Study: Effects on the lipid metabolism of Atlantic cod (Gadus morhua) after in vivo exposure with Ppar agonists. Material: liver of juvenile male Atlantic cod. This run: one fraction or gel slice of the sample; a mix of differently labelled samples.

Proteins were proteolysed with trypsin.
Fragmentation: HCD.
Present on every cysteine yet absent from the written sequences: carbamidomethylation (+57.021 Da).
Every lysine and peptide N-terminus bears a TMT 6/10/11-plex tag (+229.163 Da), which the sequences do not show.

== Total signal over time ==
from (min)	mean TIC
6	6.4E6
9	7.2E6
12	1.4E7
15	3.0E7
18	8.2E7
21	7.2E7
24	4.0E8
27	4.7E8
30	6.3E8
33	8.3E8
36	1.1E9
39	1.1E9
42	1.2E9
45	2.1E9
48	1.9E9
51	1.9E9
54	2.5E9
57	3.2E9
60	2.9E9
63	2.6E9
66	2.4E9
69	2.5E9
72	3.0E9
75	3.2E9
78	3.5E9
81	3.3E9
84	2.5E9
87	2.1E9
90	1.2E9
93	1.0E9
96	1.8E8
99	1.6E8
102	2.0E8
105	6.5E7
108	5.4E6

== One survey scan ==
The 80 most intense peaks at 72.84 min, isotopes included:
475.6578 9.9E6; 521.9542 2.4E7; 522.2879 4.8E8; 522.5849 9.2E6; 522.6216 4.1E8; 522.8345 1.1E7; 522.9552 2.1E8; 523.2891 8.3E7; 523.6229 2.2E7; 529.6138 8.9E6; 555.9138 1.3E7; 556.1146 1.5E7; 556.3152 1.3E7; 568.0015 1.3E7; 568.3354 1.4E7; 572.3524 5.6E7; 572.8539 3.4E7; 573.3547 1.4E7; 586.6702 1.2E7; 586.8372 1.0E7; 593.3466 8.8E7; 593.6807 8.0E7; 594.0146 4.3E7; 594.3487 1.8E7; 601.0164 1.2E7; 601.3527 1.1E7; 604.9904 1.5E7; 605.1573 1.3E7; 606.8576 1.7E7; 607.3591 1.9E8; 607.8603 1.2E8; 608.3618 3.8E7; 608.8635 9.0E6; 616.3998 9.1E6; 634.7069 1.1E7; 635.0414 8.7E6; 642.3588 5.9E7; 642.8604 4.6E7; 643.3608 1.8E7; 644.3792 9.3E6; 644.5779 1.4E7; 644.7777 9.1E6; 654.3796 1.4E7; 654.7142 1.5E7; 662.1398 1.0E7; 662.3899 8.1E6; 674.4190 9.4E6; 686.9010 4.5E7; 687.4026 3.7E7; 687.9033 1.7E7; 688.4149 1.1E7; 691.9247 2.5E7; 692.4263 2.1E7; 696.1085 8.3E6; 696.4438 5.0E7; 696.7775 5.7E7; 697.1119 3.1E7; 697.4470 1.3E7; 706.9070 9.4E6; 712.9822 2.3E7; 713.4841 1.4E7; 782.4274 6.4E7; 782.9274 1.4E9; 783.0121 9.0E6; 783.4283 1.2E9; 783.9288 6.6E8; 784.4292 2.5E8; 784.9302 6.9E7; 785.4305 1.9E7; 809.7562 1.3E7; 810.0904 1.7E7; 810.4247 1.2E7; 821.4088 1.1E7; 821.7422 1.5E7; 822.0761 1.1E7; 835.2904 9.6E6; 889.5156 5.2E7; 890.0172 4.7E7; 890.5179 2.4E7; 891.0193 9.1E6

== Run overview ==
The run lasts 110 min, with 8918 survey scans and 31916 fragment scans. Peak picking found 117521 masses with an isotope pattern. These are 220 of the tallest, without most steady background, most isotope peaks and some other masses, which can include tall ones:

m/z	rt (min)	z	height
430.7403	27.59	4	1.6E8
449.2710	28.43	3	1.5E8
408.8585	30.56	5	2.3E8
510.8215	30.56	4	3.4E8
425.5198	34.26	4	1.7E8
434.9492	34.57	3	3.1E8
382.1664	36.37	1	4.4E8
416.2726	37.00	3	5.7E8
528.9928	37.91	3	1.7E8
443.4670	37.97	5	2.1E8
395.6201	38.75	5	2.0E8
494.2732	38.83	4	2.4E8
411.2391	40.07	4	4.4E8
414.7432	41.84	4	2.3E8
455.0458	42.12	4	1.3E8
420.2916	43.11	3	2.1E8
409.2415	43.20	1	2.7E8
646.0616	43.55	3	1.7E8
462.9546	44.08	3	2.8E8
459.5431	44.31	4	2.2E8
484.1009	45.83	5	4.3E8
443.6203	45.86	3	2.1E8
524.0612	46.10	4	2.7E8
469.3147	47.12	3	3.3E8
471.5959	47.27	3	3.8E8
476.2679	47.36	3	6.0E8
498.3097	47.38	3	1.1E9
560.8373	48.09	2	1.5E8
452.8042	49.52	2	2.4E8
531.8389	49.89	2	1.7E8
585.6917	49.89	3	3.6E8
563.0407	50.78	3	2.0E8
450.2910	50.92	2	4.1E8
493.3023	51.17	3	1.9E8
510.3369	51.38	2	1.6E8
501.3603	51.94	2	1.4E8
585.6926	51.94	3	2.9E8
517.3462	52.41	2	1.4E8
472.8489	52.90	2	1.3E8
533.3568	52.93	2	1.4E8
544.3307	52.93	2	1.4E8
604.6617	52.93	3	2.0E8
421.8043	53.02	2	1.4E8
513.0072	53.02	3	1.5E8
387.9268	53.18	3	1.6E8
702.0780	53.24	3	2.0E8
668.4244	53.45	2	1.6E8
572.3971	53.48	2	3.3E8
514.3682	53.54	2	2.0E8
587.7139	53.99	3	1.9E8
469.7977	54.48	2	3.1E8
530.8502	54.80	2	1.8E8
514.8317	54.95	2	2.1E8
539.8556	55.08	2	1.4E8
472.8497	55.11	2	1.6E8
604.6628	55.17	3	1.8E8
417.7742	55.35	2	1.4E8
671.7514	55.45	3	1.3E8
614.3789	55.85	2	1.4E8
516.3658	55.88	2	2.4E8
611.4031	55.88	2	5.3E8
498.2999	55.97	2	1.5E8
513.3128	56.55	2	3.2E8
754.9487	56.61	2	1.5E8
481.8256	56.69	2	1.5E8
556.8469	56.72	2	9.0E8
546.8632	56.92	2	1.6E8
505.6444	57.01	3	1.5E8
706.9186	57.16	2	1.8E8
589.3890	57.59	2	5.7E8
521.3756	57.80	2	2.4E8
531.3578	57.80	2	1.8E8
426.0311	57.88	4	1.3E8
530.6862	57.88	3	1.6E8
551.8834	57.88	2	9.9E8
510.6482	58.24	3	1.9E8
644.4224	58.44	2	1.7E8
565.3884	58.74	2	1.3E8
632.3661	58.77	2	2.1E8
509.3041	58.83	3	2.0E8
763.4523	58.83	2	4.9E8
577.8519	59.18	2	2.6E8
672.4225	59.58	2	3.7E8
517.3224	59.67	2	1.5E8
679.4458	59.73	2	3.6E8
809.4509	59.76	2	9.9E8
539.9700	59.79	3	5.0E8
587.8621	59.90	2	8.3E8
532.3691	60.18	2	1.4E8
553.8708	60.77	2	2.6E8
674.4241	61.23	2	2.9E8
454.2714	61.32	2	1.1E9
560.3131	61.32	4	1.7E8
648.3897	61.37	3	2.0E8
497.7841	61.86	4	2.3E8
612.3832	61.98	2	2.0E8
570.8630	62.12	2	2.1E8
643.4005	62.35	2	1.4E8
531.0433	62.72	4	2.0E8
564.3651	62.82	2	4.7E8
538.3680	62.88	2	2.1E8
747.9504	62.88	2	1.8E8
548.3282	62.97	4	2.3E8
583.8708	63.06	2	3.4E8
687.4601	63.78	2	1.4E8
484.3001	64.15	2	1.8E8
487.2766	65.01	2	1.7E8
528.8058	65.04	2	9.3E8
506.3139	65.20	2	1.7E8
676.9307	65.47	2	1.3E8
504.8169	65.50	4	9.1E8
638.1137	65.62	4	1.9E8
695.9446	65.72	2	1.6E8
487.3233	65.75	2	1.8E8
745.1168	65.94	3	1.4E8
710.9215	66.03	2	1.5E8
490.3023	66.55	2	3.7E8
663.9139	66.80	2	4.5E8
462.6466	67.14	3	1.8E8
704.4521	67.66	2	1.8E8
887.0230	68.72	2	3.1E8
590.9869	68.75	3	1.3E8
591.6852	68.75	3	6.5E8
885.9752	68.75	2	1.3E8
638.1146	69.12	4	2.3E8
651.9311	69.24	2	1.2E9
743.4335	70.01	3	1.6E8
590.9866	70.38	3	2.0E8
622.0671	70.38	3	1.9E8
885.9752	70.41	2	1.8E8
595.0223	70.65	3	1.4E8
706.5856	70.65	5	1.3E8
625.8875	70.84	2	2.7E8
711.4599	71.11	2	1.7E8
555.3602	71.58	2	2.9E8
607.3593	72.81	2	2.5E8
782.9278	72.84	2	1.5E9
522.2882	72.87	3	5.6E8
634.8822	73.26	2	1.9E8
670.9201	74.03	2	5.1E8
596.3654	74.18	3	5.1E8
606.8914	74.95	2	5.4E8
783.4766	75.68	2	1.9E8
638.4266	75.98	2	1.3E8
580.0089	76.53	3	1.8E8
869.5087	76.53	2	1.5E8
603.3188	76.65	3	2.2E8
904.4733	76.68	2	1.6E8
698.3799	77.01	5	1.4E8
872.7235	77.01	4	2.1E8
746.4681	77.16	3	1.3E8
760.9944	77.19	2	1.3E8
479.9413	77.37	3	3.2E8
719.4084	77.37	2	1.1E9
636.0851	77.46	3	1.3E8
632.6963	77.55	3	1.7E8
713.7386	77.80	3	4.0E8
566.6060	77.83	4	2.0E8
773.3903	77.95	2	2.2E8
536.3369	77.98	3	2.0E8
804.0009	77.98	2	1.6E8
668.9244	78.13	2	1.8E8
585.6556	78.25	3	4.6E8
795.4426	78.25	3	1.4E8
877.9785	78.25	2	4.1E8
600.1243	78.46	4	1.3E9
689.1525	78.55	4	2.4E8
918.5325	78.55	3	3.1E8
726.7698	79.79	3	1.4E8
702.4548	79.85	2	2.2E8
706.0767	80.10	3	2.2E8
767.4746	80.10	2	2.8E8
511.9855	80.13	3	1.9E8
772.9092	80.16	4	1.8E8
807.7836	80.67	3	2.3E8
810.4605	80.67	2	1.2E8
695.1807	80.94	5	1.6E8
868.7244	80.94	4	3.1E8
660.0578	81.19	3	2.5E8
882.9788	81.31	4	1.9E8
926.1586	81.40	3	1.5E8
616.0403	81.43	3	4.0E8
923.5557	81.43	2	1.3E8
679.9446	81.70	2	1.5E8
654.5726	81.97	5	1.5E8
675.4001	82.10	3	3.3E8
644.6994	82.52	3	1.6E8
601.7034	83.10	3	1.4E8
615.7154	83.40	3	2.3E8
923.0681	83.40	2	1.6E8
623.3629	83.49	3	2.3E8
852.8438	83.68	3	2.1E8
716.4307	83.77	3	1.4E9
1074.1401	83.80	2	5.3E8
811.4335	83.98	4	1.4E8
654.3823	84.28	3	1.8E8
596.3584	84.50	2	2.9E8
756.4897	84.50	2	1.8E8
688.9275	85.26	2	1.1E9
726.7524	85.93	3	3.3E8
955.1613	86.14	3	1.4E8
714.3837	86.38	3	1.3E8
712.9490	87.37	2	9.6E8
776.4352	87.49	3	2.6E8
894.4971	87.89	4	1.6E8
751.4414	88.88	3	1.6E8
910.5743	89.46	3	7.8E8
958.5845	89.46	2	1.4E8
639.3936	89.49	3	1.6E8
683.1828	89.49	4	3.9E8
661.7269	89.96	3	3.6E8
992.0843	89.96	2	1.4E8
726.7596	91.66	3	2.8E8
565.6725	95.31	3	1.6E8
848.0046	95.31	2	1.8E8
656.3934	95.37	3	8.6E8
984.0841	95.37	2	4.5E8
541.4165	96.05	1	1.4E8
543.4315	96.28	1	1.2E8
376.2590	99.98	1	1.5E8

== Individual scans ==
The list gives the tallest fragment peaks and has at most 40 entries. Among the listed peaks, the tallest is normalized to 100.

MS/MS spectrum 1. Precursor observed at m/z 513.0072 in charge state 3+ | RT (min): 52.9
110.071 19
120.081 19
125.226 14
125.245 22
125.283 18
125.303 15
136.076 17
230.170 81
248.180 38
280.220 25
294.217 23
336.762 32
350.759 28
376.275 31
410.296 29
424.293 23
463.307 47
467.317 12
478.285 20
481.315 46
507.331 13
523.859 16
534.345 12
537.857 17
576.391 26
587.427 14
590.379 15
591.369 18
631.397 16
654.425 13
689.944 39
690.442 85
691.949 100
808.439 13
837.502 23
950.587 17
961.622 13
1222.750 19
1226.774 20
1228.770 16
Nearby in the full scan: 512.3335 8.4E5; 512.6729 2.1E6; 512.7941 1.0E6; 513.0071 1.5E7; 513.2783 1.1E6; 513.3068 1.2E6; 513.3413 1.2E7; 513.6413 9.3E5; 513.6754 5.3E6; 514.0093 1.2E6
Explained peaks:
imm. F	120.081
cleaved tag	230.170
b1++	294.217
b2++	350.759
y1	376.275
b3++	424.293
y2	463.307
b4++	481.315
precursor-NH3+++	507.331
b5++	537.857
y3	576.391
b1	587.427
y5	837.502
y6	950.587
b4	961.622
Ranking:
  KLFNLSK, near certain, 99%

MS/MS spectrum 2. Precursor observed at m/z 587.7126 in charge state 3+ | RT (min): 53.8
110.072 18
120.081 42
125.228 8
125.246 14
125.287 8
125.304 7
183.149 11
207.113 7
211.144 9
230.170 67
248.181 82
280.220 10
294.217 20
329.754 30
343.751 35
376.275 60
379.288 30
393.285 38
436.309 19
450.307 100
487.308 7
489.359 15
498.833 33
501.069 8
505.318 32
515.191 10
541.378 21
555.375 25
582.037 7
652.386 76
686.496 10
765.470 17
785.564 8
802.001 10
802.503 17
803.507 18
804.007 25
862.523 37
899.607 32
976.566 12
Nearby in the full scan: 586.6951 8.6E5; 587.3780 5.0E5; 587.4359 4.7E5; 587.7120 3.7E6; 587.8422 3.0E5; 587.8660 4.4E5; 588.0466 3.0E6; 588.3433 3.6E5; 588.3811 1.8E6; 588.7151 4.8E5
Explained peaks:
imm. F	120.081
PL-CO internal	183.149
PL internal	211.144
cleaved tag	230.170
b1++	294.217
b2++	343.751
y1	376.275
b3++	393.285
b4++	450.307
y2-H2O	487.308
b5++	498.833
y2	505.318
b6++	555.375
precursor-NH3+++	582.037
y3	652.386
b2	686.496
y4	765.470
b3	785.564
y5	862.523
b4	899.607
y6	976.566
Ranking:
  KVVNPLFEK, near certain, 99%

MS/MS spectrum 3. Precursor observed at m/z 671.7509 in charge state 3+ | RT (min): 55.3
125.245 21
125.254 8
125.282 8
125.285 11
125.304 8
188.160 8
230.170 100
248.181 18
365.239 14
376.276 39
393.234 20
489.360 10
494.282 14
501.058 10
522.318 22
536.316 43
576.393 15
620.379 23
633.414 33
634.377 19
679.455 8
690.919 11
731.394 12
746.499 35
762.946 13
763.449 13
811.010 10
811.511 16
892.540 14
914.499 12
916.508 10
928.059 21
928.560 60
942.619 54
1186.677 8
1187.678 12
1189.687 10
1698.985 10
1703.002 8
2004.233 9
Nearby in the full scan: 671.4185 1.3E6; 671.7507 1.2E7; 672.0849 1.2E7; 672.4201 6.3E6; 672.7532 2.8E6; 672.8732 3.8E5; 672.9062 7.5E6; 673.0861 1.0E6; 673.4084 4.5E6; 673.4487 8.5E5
Explained peaks:
cleaved tag	230.170
a1	365.239
y1	376.276
b1	393.234
y2	489.360
b2	494.282
b5++	536.316
y3	576.393
y4	633.414
b7++	634.377
b8++	690.919
y5	746.499
b10++	762.946
b10++ isotope	763.449
y11++	811.010
y11++ isotope	811.511
y7	942.619
Ranking:
  YTYGKPVLGSIK, near certain, 99%

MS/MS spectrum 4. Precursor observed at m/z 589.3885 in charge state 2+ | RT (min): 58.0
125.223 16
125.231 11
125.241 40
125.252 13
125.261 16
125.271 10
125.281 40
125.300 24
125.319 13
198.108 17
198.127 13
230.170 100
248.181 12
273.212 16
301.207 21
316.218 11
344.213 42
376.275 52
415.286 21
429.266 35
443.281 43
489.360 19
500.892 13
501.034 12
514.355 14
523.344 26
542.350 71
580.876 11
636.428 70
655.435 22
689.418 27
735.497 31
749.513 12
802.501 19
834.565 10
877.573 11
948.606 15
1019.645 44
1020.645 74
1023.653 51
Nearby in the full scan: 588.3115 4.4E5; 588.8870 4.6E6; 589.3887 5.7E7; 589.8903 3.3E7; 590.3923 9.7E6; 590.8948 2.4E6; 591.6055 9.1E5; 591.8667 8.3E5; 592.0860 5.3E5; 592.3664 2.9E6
Explained peaks:
cleaved tag	230.170
a1	273.212
b1	301.207
y1	376.275
a3	415.286
b3	443.281
y2	489.360
a4	514.355
b4	542.350
precursor-NH3++	580.876
y3	636.428
b5	689.418
y4	735.497
b6	802.501
y6	877.573
Ranking:
  AAAVFIK, very likely, 95%

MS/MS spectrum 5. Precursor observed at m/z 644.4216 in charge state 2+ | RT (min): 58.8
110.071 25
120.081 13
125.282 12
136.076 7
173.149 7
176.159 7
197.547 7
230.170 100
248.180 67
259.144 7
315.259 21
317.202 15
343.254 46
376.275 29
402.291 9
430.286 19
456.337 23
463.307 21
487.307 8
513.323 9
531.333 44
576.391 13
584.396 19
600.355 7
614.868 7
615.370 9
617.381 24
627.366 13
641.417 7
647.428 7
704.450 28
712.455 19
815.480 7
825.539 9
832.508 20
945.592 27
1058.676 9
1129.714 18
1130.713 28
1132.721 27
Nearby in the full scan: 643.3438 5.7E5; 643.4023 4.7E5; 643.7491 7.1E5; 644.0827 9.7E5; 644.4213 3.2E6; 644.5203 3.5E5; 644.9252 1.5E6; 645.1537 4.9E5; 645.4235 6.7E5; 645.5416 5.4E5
Explained peaks:
cleaved tag	230.170
a1	315.259
b1	343.254
y1	376.275
b2	456.337
y2	463.307
y3	576.391
b3	584.396
b4	641.417
y4	647.428
y5	704.450
b5	712.455
y6-NH3	815.480
b6	825.539
y6	832.508
y7	945.592
Ranking:
  LLQGALSK, near certain, 99%

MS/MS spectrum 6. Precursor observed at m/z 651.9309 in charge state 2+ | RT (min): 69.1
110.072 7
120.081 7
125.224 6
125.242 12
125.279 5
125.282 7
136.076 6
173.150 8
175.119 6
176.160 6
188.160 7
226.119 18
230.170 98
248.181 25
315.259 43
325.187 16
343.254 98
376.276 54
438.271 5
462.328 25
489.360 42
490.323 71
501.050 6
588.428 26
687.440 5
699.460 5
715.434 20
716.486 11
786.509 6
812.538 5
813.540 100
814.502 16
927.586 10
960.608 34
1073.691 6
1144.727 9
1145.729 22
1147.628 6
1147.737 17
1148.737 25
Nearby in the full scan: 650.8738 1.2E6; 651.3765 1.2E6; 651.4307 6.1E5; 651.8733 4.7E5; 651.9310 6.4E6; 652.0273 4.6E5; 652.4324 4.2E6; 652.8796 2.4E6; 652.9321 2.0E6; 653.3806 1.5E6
Explained peaks:
imm. F	120.081
PQ internal	226.119
cleaved tag	230.170
a1	315.259
PQV internal	325.187
b1	343.254
y1	376.276
PQVI internal	438.271
a2	462.328
y2	489.360
b2	490.323
y3	588.428
a4	687.440
y4-NH3	699.460
b4	715.434
y4	716.486
a5	786.509
y5	813.540
b5	814.502
b6	927.586
y6	960.608
Ranking:
  LFPQVIK, near certain, 99%

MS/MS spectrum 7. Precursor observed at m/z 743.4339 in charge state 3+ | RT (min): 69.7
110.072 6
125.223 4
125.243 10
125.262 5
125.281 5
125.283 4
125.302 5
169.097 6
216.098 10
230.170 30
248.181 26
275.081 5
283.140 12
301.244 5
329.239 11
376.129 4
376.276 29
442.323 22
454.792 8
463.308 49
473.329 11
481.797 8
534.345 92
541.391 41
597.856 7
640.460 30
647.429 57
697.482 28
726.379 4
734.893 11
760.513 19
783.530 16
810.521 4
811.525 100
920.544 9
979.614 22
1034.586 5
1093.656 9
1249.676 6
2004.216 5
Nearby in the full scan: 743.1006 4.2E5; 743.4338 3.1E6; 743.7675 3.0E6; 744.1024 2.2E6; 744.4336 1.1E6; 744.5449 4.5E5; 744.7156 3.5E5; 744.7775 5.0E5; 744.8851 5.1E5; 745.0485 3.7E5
Explained peaks:
PA internal	169.097
NT internal	216.098
cleaved tag	230.170
NC internal	275.081
NPA internal	283.140
a1	301.244
b1	329.239
TNC internal	376.129
y1	376.276
b2	442.323
y2	463.308
y3	534.345
b3	541.391
b4	640.460
y4	647.429
b5	697.482
y5	760.513
a6	783.530
b6	811.525
y6	920.544
b8	979.614
y7	1034.586
b9	1093.656
y9	1249.676
Ranking:
  VLVVGNPANTNCLIASK, near certain, 99%

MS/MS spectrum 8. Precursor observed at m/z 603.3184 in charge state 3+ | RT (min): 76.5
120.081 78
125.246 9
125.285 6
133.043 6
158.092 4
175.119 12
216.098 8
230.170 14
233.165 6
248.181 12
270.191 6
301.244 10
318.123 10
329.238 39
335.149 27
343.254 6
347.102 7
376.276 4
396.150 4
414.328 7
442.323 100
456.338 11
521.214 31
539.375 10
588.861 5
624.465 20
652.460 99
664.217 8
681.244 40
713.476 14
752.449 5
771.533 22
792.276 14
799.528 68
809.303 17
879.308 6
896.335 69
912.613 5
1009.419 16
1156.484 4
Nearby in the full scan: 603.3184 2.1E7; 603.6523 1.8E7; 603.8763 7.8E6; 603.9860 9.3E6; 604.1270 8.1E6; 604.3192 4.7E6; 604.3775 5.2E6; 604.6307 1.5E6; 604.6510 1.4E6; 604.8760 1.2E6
Explained peaks:
imm. F	120.081
imm. C(cam)	133.043
y1-NH3	158.092
y1	175.119
SQ internal	216.098
cleaved tag	230.170
a1	301.244
y2-NH3	318.123
b1	329.238
y2	335.149
CGE internal	347.102
y6-H2O++	396.150
a2	414.328
b2	442.323
y4	521.214
b3	539.375
a4	624.465
b4	652.460
y5-NH3	664.217
y5	681.244
a5	771.533
y6-NH3	792.276
b5	799.528
y6	809.303
y7-NH3	879.308
y7	896.335
b6	912.613
y8	1009.419
y9	1156.484
Ranking:
  VIPLFISQCGECR, near certain, 99%

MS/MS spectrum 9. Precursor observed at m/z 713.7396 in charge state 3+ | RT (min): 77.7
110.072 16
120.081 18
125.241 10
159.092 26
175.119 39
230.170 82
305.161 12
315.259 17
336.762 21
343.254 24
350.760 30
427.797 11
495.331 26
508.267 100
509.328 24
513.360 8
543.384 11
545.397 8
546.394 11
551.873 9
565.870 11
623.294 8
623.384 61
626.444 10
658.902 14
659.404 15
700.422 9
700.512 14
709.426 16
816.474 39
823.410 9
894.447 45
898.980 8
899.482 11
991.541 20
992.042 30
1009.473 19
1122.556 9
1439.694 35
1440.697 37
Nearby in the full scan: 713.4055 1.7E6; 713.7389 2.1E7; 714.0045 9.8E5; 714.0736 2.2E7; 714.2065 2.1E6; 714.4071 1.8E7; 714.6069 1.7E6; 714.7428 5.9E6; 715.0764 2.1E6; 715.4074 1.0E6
Explained peaks:
imm. F	120.081
imm. W	159.092
y1	175.119
cleaved tag	230.170
y2-NH3	305.161
a1	315.259
b1	343.254
b2++	350.760
b4++	427.797
y3	508.267
b5++	509.328
b6++	565.870
y4	623.294
b7++	623.384
b8++	658.902
b8++ isotope	659.404
b9-H2O++	700.422
b2	700.512
b9++	709.426
b11++	816.474
y6	823.410
y7	894.447
y13++	898.980
y13++ isotope	899.482
y8	1009.473
y9	1122.556
y12	1439.694
y12 isotope	1440.697
Ranking:
  LKPGYLDATVDWFR, near certain, 99%

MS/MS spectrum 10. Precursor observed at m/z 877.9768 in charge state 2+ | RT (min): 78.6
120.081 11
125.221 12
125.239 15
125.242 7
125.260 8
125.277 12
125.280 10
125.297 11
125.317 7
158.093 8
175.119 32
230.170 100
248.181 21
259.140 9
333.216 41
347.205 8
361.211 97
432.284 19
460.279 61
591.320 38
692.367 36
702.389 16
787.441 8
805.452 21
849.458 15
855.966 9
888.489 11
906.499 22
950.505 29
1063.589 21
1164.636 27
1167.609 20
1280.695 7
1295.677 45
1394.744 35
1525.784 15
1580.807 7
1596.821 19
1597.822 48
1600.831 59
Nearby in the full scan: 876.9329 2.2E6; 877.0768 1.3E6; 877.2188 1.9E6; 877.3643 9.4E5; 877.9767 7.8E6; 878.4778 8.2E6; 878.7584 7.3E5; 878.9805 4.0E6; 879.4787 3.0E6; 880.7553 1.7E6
Explained peaks:
imm. F	120.081
y1-NH3	158.093
y1	175.119
cleaved tag	230.170
y2-NH3	259.140
a1	333.216
y3	347.205
b1	361.211
a2	432.284
b2	460.279
b3	591.320
b4	692.367
y7	702.389
b5-H2O	787.441
b5	805.452
y8	849.458
b6-H2O	888.489
b6	906.499
y9	950.505
y10	1063.589
y11	1164.636
b9	1167.609
b10	1280.695
y12	1295.677
y13	1394.744
Ranking:
  MVMTLTFGGIQATR, near certain, 99%

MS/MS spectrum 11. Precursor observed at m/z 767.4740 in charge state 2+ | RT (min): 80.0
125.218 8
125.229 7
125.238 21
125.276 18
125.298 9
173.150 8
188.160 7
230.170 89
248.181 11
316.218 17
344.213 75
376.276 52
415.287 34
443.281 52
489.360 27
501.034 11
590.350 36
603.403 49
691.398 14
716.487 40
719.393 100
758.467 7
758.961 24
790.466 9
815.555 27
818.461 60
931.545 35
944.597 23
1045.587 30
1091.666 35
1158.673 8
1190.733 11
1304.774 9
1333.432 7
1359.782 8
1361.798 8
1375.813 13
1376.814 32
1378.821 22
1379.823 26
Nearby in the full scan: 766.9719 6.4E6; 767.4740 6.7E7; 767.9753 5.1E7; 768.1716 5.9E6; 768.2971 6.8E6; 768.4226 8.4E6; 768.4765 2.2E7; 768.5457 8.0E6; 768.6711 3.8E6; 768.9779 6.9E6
Explained peaks:
cleaved tag	230.170
a1	316.218
b1	344.213
y1	376.276
a2	415.287
b2	443.281
y2	489.360
b3	590.350
y3	603.403
a4	691.398
y4	716.487
b4	719.393
precursor-H2O++	758.467
precursor-NH3++	758.961
a5	790.466
y5	815.555
b5	818.461
b6	931.545
y6	944.597
b7	1045.587
y7	1091.666
b8	1158.673
y8	1190.733
Ranking:
  NVFEVLNLK, near certain, 99%

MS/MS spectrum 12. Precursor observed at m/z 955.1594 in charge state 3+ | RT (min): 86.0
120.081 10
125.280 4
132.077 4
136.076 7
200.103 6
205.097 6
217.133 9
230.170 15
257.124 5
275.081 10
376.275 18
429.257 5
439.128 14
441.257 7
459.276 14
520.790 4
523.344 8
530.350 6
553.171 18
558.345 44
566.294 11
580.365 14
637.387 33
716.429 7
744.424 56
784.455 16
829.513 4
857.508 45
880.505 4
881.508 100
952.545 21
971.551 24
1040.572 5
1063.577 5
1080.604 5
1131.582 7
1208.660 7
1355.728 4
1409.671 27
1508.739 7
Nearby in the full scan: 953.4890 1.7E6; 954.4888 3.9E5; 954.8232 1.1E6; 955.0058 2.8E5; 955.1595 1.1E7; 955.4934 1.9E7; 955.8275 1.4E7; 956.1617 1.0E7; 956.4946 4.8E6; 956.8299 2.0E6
Explained peaks:
imm. F	120.081
imm. Y	136.076
AQ internal	200.103
FG internal	205.097
cleaved tag	230.170
GAQ internal	257.124
NC internal	275.081
y1	376.275
CYD internal	439.128
y6++	441.257
b3	459.276
y2	523.344
a4	530.350
NCYD internal	553.171
b4	558.345
y3	580.365
y4	637.387
a5	716.429
b5	744.424
y5	784.455
a6	829.513
b6	857.508
y6	881.508
y7	952.545
b7	971.551
y8-NH3	1063.577
y8	1080.604
b8	1131.582
y10	1208.660
y11	1355.728
b10	1409.671
b11	1508.739
Ranking:
  AGTVWINCYDVFGAQAPFGGFK, near certain, 99%

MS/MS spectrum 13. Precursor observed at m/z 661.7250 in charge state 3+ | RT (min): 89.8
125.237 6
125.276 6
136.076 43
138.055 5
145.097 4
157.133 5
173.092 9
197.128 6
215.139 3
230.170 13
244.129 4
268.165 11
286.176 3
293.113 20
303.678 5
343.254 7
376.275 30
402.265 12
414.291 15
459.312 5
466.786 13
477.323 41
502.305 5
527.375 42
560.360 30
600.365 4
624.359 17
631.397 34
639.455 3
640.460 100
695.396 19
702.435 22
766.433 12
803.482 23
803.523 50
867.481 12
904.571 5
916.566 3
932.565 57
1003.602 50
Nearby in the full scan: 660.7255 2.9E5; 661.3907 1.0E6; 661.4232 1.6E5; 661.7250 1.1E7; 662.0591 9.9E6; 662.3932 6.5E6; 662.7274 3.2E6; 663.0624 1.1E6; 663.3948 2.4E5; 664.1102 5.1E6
Explained peaks:
imm. Y	136.076
TA-CO internal	145.097
TA internal	173.092
IT-H2O internal	197.128
IT internal	215.139
cleaved tag	230.170
TAA internal	244.129
AIT-H2O internal	268.165
AIT internal	286.176
YE internal	293.113
y3-H2O++	303.678
b1	343.254
y1	376.275
b2	414.291
y2-H2O	459.312
y2	477.323
b3	527.375
y3-CH4SO	560.360
y3	624.359
y4-CH4SO	631.397
b4	640.460
y4	695.396
y5-CH4SO	702.435
y5	766.433
y6-CH4SO	803.482
b5	803.523
y6	867.481
a6	904.571
y7-CH4SO	916.566
b6	932.565
b7	1003.602
Ranking:
  LALLYEAITAAM[Oxidation]TK, near certain, 99%

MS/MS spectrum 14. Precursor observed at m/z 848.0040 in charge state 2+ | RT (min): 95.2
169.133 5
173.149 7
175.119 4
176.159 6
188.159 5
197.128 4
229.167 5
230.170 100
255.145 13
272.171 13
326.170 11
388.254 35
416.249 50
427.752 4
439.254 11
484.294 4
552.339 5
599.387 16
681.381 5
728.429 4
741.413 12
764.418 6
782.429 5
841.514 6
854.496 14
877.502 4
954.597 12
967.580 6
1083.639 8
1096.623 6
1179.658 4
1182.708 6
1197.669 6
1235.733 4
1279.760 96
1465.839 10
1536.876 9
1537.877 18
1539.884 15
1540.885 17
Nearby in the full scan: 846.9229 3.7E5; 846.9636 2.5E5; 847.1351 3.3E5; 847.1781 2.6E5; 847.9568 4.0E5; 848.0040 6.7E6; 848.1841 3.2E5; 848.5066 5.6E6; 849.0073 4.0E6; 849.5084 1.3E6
Explained peaks:
PV-CO internal	169.133
y1	175.119
PV internal	197.128
cleaved tag	230.170
y2-NH3	255.145
y2	272.171
PVE internal	326.170
a1	388.254
b1	416.249
PVEL internal	439.254
PVELL internal	552.339
y5	599.387
PVELLE internal	681.381
y6	728.429
b4	741.413
y7	841.514
b5	854.496
y8	954.597
b6	967.580
y9	1083.639
b7	1096.623
b8-H2O	1179.658
y10	1182.708
b8	1197.669
y11	1279.760
Ranking:
  WPVELLETLLPR, near certain, 99%

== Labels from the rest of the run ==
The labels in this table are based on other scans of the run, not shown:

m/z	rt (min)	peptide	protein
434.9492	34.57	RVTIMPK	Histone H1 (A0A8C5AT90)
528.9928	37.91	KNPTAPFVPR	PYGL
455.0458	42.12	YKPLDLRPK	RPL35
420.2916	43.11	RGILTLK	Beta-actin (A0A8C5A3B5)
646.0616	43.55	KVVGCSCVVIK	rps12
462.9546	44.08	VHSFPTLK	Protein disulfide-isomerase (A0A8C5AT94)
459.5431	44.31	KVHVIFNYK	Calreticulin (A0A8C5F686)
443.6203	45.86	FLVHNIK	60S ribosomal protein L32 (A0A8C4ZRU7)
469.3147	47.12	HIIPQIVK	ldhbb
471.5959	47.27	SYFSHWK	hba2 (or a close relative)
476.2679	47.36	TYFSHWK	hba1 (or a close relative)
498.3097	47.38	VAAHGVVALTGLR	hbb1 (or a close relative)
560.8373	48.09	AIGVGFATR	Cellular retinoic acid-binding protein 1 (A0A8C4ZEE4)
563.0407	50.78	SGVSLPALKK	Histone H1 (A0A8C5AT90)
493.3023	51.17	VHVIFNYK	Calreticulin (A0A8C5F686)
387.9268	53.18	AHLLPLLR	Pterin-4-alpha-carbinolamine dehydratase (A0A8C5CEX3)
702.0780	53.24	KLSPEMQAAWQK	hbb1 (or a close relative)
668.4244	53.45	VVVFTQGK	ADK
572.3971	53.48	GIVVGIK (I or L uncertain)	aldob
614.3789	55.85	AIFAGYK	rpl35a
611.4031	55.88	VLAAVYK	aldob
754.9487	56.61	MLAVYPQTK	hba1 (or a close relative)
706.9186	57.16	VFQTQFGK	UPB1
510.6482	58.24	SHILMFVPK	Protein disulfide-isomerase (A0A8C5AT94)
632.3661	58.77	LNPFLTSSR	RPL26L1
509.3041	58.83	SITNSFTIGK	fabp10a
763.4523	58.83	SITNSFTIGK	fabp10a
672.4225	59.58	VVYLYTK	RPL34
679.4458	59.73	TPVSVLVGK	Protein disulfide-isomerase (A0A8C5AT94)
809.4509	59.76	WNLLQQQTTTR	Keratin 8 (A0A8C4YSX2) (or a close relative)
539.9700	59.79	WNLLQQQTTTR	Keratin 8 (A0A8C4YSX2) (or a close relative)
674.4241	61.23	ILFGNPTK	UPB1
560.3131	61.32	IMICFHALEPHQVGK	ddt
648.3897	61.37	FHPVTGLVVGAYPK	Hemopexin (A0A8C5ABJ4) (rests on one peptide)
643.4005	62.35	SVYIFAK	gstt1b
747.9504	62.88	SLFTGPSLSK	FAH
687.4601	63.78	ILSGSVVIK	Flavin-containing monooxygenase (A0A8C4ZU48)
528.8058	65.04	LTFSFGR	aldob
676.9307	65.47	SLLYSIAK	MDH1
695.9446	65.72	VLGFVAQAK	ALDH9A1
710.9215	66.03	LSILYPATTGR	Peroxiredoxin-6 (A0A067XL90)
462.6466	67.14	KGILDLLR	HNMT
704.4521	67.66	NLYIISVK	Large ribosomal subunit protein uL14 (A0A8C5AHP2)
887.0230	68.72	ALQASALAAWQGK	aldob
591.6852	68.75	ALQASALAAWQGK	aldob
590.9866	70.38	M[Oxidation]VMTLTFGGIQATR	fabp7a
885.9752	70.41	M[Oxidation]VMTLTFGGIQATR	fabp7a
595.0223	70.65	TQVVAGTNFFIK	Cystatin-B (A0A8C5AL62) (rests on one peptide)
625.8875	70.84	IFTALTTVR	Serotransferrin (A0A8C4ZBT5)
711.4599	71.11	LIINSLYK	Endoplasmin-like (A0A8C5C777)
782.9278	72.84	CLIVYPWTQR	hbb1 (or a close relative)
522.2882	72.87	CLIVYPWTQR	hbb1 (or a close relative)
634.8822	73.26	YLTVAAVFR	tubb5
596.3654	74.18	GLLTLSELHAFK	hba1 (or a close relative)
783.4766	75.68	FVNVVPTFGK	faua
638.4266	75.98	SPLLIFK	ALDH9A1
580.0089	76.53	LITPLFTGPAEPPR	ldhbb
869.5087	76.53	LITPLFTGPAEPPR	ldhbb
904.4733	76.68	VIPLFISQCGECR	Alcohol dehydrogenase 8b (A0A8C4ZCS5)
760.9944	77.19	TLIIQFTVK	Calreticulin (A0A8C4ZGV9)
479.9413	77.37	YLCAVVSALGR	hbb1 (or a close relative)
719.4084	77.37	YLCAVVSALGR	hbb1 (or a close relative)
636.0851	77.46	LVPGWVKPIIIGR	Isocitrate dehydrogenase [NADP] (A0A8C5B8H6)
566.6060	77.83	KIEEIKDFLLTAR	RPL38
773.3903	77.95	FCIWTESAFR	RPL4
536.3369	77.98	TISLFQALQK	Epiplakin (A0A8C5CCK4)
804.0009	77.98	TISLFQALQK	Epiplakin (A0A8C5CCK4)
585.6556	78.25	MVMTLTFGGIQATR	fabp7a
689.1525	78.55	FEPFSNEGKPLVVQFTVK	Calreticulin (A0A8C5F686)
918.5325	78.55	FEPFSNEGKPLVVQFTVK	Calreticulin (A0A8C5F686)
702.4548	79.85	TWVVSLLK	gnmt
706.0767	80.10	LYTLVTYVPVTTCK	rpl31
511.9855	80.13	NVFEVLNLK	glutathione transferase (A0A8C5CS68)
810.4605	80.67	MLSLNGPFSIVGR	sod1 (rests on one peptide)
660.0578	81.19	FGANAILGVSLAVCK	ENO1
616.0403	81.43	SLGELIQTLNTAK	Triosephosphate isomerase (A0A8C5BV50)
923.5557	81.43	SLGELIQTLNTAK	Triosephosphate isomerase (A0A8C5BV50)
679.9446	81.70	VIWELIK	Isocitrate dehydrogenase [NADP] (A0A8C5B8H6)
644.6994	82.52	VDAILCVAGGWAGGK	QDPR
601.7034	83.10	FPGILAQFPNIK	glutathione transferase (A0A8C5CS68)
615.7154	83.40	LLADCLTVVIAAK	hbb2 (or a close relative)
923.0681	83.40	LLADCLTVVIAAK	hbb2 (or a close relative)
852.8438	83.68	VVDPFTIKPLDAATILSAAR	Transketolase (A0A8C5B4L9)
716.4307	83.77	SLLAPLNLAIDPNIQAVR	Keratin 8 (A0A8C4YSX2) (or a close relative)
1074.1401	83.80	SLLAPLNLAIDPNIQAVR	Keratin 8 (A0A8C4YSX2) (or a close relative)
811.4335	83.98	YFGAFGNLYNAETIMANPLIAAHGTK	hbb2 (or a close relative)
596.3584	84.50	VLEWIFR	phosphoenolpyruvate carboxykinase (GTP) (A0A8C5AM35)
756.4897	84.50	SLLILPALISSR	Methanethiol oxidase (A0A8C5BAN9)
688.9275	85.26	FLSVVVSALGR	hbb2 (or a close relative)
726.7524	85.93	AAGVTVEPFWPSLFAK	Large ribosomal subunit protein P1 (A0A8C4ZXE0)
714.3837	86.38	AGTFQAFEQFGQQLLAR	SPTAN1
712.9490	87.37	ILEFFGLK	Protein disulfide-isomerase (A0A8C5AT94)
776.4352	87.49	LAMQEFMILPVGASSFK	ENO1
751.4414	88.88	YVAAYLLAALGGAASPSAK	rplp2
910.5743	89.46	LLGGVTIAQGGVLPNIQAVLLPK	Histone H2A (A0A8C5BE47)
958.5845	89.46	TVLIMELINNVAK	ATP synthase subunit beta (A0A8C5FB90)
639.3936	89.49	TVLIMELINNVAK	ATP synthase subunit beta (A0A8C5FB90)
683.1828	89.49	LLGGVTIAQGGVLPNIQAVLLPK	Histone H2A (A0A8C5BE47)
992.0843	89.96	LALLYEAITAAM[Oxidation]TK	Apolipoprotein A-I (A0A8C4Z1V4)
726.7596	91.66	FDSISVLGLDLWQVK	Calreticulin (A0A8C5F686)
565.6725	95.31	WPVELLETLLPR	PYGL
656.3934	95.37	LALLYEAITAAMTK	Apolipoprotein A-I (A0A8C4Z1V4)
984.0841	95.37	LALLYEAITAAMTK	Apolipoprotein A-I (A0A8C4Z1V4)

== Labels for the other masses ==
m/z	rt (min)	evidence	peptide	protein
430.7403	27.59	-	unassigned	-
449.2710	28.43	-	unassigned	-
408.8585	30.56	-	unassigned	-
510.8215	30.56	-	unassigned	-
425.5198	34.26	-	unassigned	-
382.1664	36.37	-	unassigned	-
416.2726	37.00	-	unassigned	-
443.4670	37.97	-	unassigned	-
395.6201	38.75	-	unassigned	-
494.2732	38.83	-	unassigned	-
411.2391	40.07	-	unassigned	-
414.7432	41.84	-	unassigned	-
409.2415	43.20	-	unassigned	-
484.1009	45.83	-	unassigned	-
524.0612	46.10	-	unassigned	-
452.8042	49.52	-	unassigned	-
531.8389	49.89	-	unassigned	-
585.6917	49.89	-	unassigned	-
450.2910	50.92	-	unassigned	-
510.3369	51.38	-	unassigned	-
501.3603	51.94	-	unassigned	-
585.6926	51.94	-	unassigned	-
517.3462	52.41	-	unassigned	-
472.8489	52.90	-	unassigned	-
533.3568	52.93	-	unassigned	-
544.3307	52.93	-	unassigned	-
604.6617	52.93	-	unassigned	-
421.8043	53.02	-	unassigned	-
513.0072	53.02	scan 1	KLFNLSK	SMU1
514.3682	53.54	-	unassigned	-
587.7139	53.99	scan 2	KVVNPLFEK	rpl7a
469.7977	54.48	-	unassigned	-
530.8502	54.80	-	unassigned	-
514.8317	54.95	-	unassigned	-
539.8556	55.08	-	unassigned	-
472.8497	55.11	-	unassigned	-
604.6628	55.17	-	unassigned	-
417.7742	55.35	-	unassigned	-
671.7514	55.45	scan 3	YTYGKPVLGSIK	Uncharacterized protein (A0A8C5C2K9)
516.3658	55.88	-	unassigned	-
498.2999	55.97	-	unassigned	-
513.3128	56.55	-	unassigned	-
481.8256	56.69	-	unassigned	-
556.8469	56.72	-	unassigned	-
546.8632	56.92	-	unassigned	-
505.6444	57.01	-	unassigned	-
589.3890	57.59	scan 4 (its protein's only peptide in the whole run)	AAAVFIK	Growth hormone releasing hormone receptor (A0A8C4ZRL4) (rests on one peptide)
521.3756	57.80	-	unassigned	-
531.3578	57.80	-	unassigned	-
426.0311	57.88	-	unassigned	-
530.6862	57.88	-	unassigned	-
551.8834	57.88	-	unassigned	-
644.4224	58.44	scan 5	LLQGALSK	fgb
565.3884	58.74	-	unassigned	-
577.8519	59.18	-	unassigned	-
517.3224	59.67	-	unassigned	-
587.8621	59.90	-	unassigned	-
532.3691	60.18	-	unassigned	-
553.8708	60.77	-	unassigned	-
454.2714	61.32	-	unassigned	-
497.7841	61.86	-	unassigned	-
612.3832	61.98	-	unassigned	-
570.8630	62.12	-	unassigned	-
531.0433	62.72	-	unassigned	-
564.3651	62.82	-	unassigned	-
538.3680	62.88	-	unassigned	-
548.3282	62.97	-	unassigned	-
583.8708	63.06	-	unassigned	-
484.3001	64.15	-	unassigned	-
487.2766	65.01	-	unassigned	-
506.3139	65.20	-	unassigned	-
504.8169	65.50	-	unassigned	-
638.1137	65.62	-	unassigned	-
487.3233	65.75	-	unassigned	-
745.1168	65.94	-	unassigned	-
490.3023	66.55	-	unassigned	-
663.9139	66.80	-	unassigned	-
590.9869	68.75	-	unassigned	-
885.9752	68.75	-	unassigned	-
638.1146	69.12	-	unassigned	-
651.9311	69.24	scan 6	LFPQVIK	aldob
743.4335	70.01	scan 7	VLVVGNPANTNCLIASK	MDH1
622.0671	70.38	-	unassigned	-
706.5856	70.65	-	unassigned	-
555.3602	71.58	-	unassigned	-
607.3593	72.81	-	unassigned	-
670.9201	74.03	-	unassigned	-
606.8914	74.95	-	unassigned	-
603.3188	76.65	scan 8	VIPLFISQCGECR	Alcohol dehydrogenase 8b (A0A8C4ZCS5)
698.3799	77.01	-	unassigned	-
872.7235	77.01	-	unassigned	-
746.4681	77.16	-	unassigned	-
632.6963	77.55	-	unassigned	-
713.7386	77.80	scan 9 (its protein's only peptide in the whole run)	LKPGYLDATVDWFR	inorganic diphosphatase (A0A8C4ZGG8) (rests on one peptide)
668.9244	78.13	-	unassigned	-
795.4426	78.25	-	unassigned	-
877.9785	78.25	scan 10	MVMTLTFGGIQATR	fabp7a
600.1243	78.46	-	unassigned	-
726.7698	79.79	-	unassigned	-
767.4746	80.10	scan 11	NVFEVLNLK	glutathione transferase (A0A8C5CS68)
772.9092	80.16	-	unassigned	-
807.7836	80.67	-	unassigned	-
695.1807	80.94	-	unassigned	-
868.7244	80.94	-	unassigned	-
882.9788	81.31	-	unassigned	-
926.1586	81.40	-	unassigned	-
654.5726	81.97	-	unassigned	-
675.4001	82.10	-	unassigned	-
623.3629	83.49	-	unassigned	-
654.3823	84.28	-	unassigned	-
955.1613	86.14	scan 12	AGTVWINCYDVFGAQAPFGGFK	Aldehyde dehydrogenase, mitochondrial-like (A0A8C5AY54)
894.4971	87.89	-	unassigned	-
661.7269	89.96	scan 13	LALLYEAITAAM[Oxidation]TK	Apolipoprotein A-I (A0A8C4Z1V4)
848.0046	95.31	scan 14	WPVELLETLLPR	PYGL
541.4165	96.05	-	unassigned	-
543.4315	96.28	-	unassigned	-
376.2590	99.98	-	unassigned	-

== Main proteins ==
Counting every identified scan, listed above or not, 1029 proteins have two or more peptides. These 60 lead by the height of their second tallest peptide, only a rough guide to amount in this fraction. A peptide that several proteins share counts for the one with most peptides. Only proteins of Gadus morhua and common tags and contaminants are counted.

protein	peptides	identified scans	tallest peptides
Hemoglobin subunit beta-1 (hbb1, P84610)	12	39	1.5E9 1.1E9 1.1E9
Keratin 8 (A0A8C4YSX2)	29	50	1.4E9 9.9E8 4.3E7
Fructose-bisphosphate aldolase (aldob, A0A8C5BGC0)	18	42	1.2E9 9.3E8 6.5E8
Hemoglobin subunit alpha-1 (hba1, P84609)	7	26	6.0E8 5.1E8 1.5E8
Triosephosphate isomerase (A0A8C5BV50)	10	19	4.3E8 4.0E8 2.6E8
Protein disulfide-isomerase (A0A8C5AT94)	8	26	9.6E8 3.6E8 2.8E8
L-lactate dehydrogenase (ldhbb, A0A8C5BD73)	11	32	3.4E8 3.3E8 1.8E8
Calreticulin (A0A8C5F686)	6	26	3.1E8 2.8E8 2.2E8
phosphopyruvate hydratase (ENO1, A0A8C5BAC7)	12	53	2.6E8 2.5E8 4.5E7
Hemoglobin subunit beta-2 (hbb2, P84611)	12	36	1.1E9 2.3E8 1.4E8
Beta-actin (A0A8C5A3B5)	14	23	4.8E8 2.1E8 6.5E6
Histone H1 (A0A8C5AT90)	7	16	3.1E8 2.0E8 2.0E7
Ureidopropionase, beta (UPB1, A0A8C5D7B5)	7	14	2.9E8 1.8E8 5.5E7
Alpha-1,4 glucan phosphorylase (PYGL, A0A8C4YXY3)	15	20	1.8E8 1.7E8 7.8E7
ATP synthase subunit beta (LOC115541801, A0A8C5FB90)	7	14	2.0E8 1.6E8 5.2E7
Aldehyde dehydrogenase, mitochondrial-like (LOC115554282, A0A8C5AY54)	12	25	1.4E8 1.4E8 4.2E7
glutathione transferase (LOC115559880, A0A8C5CS68)	6	11	2.8E8 1.4E8 1.9E7
Aldehyde dehydrogenase 9 family, member A1a, tandem duplicate 1 (ALDH9A1, A0A8C5BB35)	8	15	1.6E8 1.3E8 9.8E7
Malate dehydrogenase (MDH1, A0A8C5C5H9)	7	12	1.6E8 1.3E8 3.4E7
Isocitrate dehydrogenase [NADP] (A0A8C5B8H6)	6	10	1.5E8 1.3E8 4.8E7
Uncharacterized protein (A0A8C5C2K9)	20	36	1.3E8 1.2E8 9.2E7
Alcohol dehydrogenase 8b (LOC115543782, A0A8C4ZCS5)	21	34	2.2E8 1.2E8 1.0E8
Epiplakin (A0A8C5CCK4)	20	34	2.0E8 1.2E8 1.2E8
adenosine kinase (ADK, A0A8C5FRT5)	10	17	1.6E8 1.2E8 1.1E8
Fibrinogen beta chain (fgb, A0A8C5FEF8)	5	7	1.7E8 1.2E8 3.2E7
Tubulin beta chain (tubb5, A0A8C4ZP37)	13	38	1.9E8 1.1E8 9.1E7
Endoplasmin-like (LOC115550943, A0A8C5C777)	12	21	1.7E8 1.1E8 7.3E7
Glycine N-methyltransferase (gnmt, A0A8C4ZDK1)	7	12	2.2E8 1.1E8 4.6E7
Dihydropteridine reductase (QDPR, A0A8C5BYW3)	5	11	1.6E8 1.1E8 8.5E7
glutathione transferase (gstt1b, A0A8C5F916)	4	7	1.4E8 1.0E8 1.8E7
10-formyltetrahydrofolate dehydrogenase (aldh1l1, A0A8C5CM18)	13	23	9.5E7 9.1E7 3.2E7
Protein disulfide-isomerase (pdia3, A0A8C5FBY0)	8	12	1.2E8 9.0E7 4.5E7
40S ribosomal protein S7 (rps7, A0A8C4ZH62)	6	11	1.1E8 9.0E7 4.9E7
Small ribosomal subunit protein eS6 (SMU1, A0A8C4ZJD3)	4	8	1.5E8 9.0E7 4.4E7
Large ribosomal subunit protein uL2 (rpl8, A0A8C5F7R7)	4	6	9.6E7 8.8E7 3.7E7
Flavin-containing monooxygenase (A0A8C4ZU48)	14	37	1.4E8 8.6E7 7.8E7
N-acetyltaurine hydrolase (pter, A0A8C5C8Q1)	3	8	9.0E7 8.4E7 4.1E6
Annexin (ANXA4, A0A8C5C228)	7	10	8.5E7 8.2E7 4.6E7
Small ribosomal subunit protein eS19 (A0A8C5CPH0)	6	12	8.8E7 8.0E7 6.5E7
Large ribosomal subunit protein eL6 (rpl6, A0A8C4ZEL1)	7	12	1.2E8 7.8E7 4.5E7
60S ribosomal protein L7a (rpl7a, A0A8C5F8T6)	7	11	1.9E8 7.8E7 2.6E7
Spectrin alpha, non-erythrocytic 1 (SPTAN1, A0A8C5BI23)	12	17	1.3E8 7.6E7 6.5E7
Large ribosomal subunit protein eL24 (RPL24, A0A8C5FSI8)	3	5	9.1E7 7.6E7 1.7E7
Peroxiredoxin-6 (A0A067XL90)	8	11	1.5E8 7.5E7 2.6E7
Hemoglobin subunit alpha-2 (hba2, O42425)	11	29	3.8E8 7.2E7 7.1E7
Pyruvate carboxylase (pc, A0A8C5FNX4)	16	25	1.2E8 7.2E7 7.2E7
carbonyl reductase (NADPH) (cbr1, A0A8C5CH23)	9	13	1.1E8 7.1E7 5.7E7
Small ribosomal subunit protein RACK1 (A0A8C5FI52)	7	14	6.9E7 6.7E7 4.6E7
Serotransferrin (LOC115548408, A0A8C4ZBT5)	18	26	2.7E8 6.5E7 4.1E7
Elongation factor 1-alpha (A8CZC9)	7	11	1.1E8 6.5E7 2.3E6
Fibrinogen gamma chain (fgg, A0A8C4YWD2)	6	11	1.2E8 6.5E7 2.9E7
Clathrin heavy chain (A0A8C5FF90)	16	24	8.0E7 6.4E7 4.1E7
Ribosomal protein L4 (RPL4, A0A8C4Z9R6)	10	24	2.2E8 6.3E7 6.0E7
Transketolase (A0A8C5B4L9)	9	16	2.1E8 6.3E7 3.0E7
Tubulin alpha chain-like (LOC115533128, A0A8C5CHS7)	11	20	7.8E7 6.2E7 5.8E7
Large ribosomal subunit protein uL29 (RPL35, A0A8C5F7F6)	3	7	1.3E8 6.2E7 6.7E6
Large ribosomal subunit protein uL22 (A0A8C5AY05)	3	6	8.0E7 6.2E7 5.4E7
phosphoenolpyruvate carboxykinase (GTP) (A0A8C5AM35)	19	31	2.9E8 6.0E7 3.8E7
Annexin (anxa13, A0A8C4ZML9)	5	10	9.4E7 6.0E7 4.6E6
Trifunctional enzyme subunit beta, mitochondrial (HADHB, A0A8C5AKX5)	6	9	1.1E8 6.0E7 5.4E7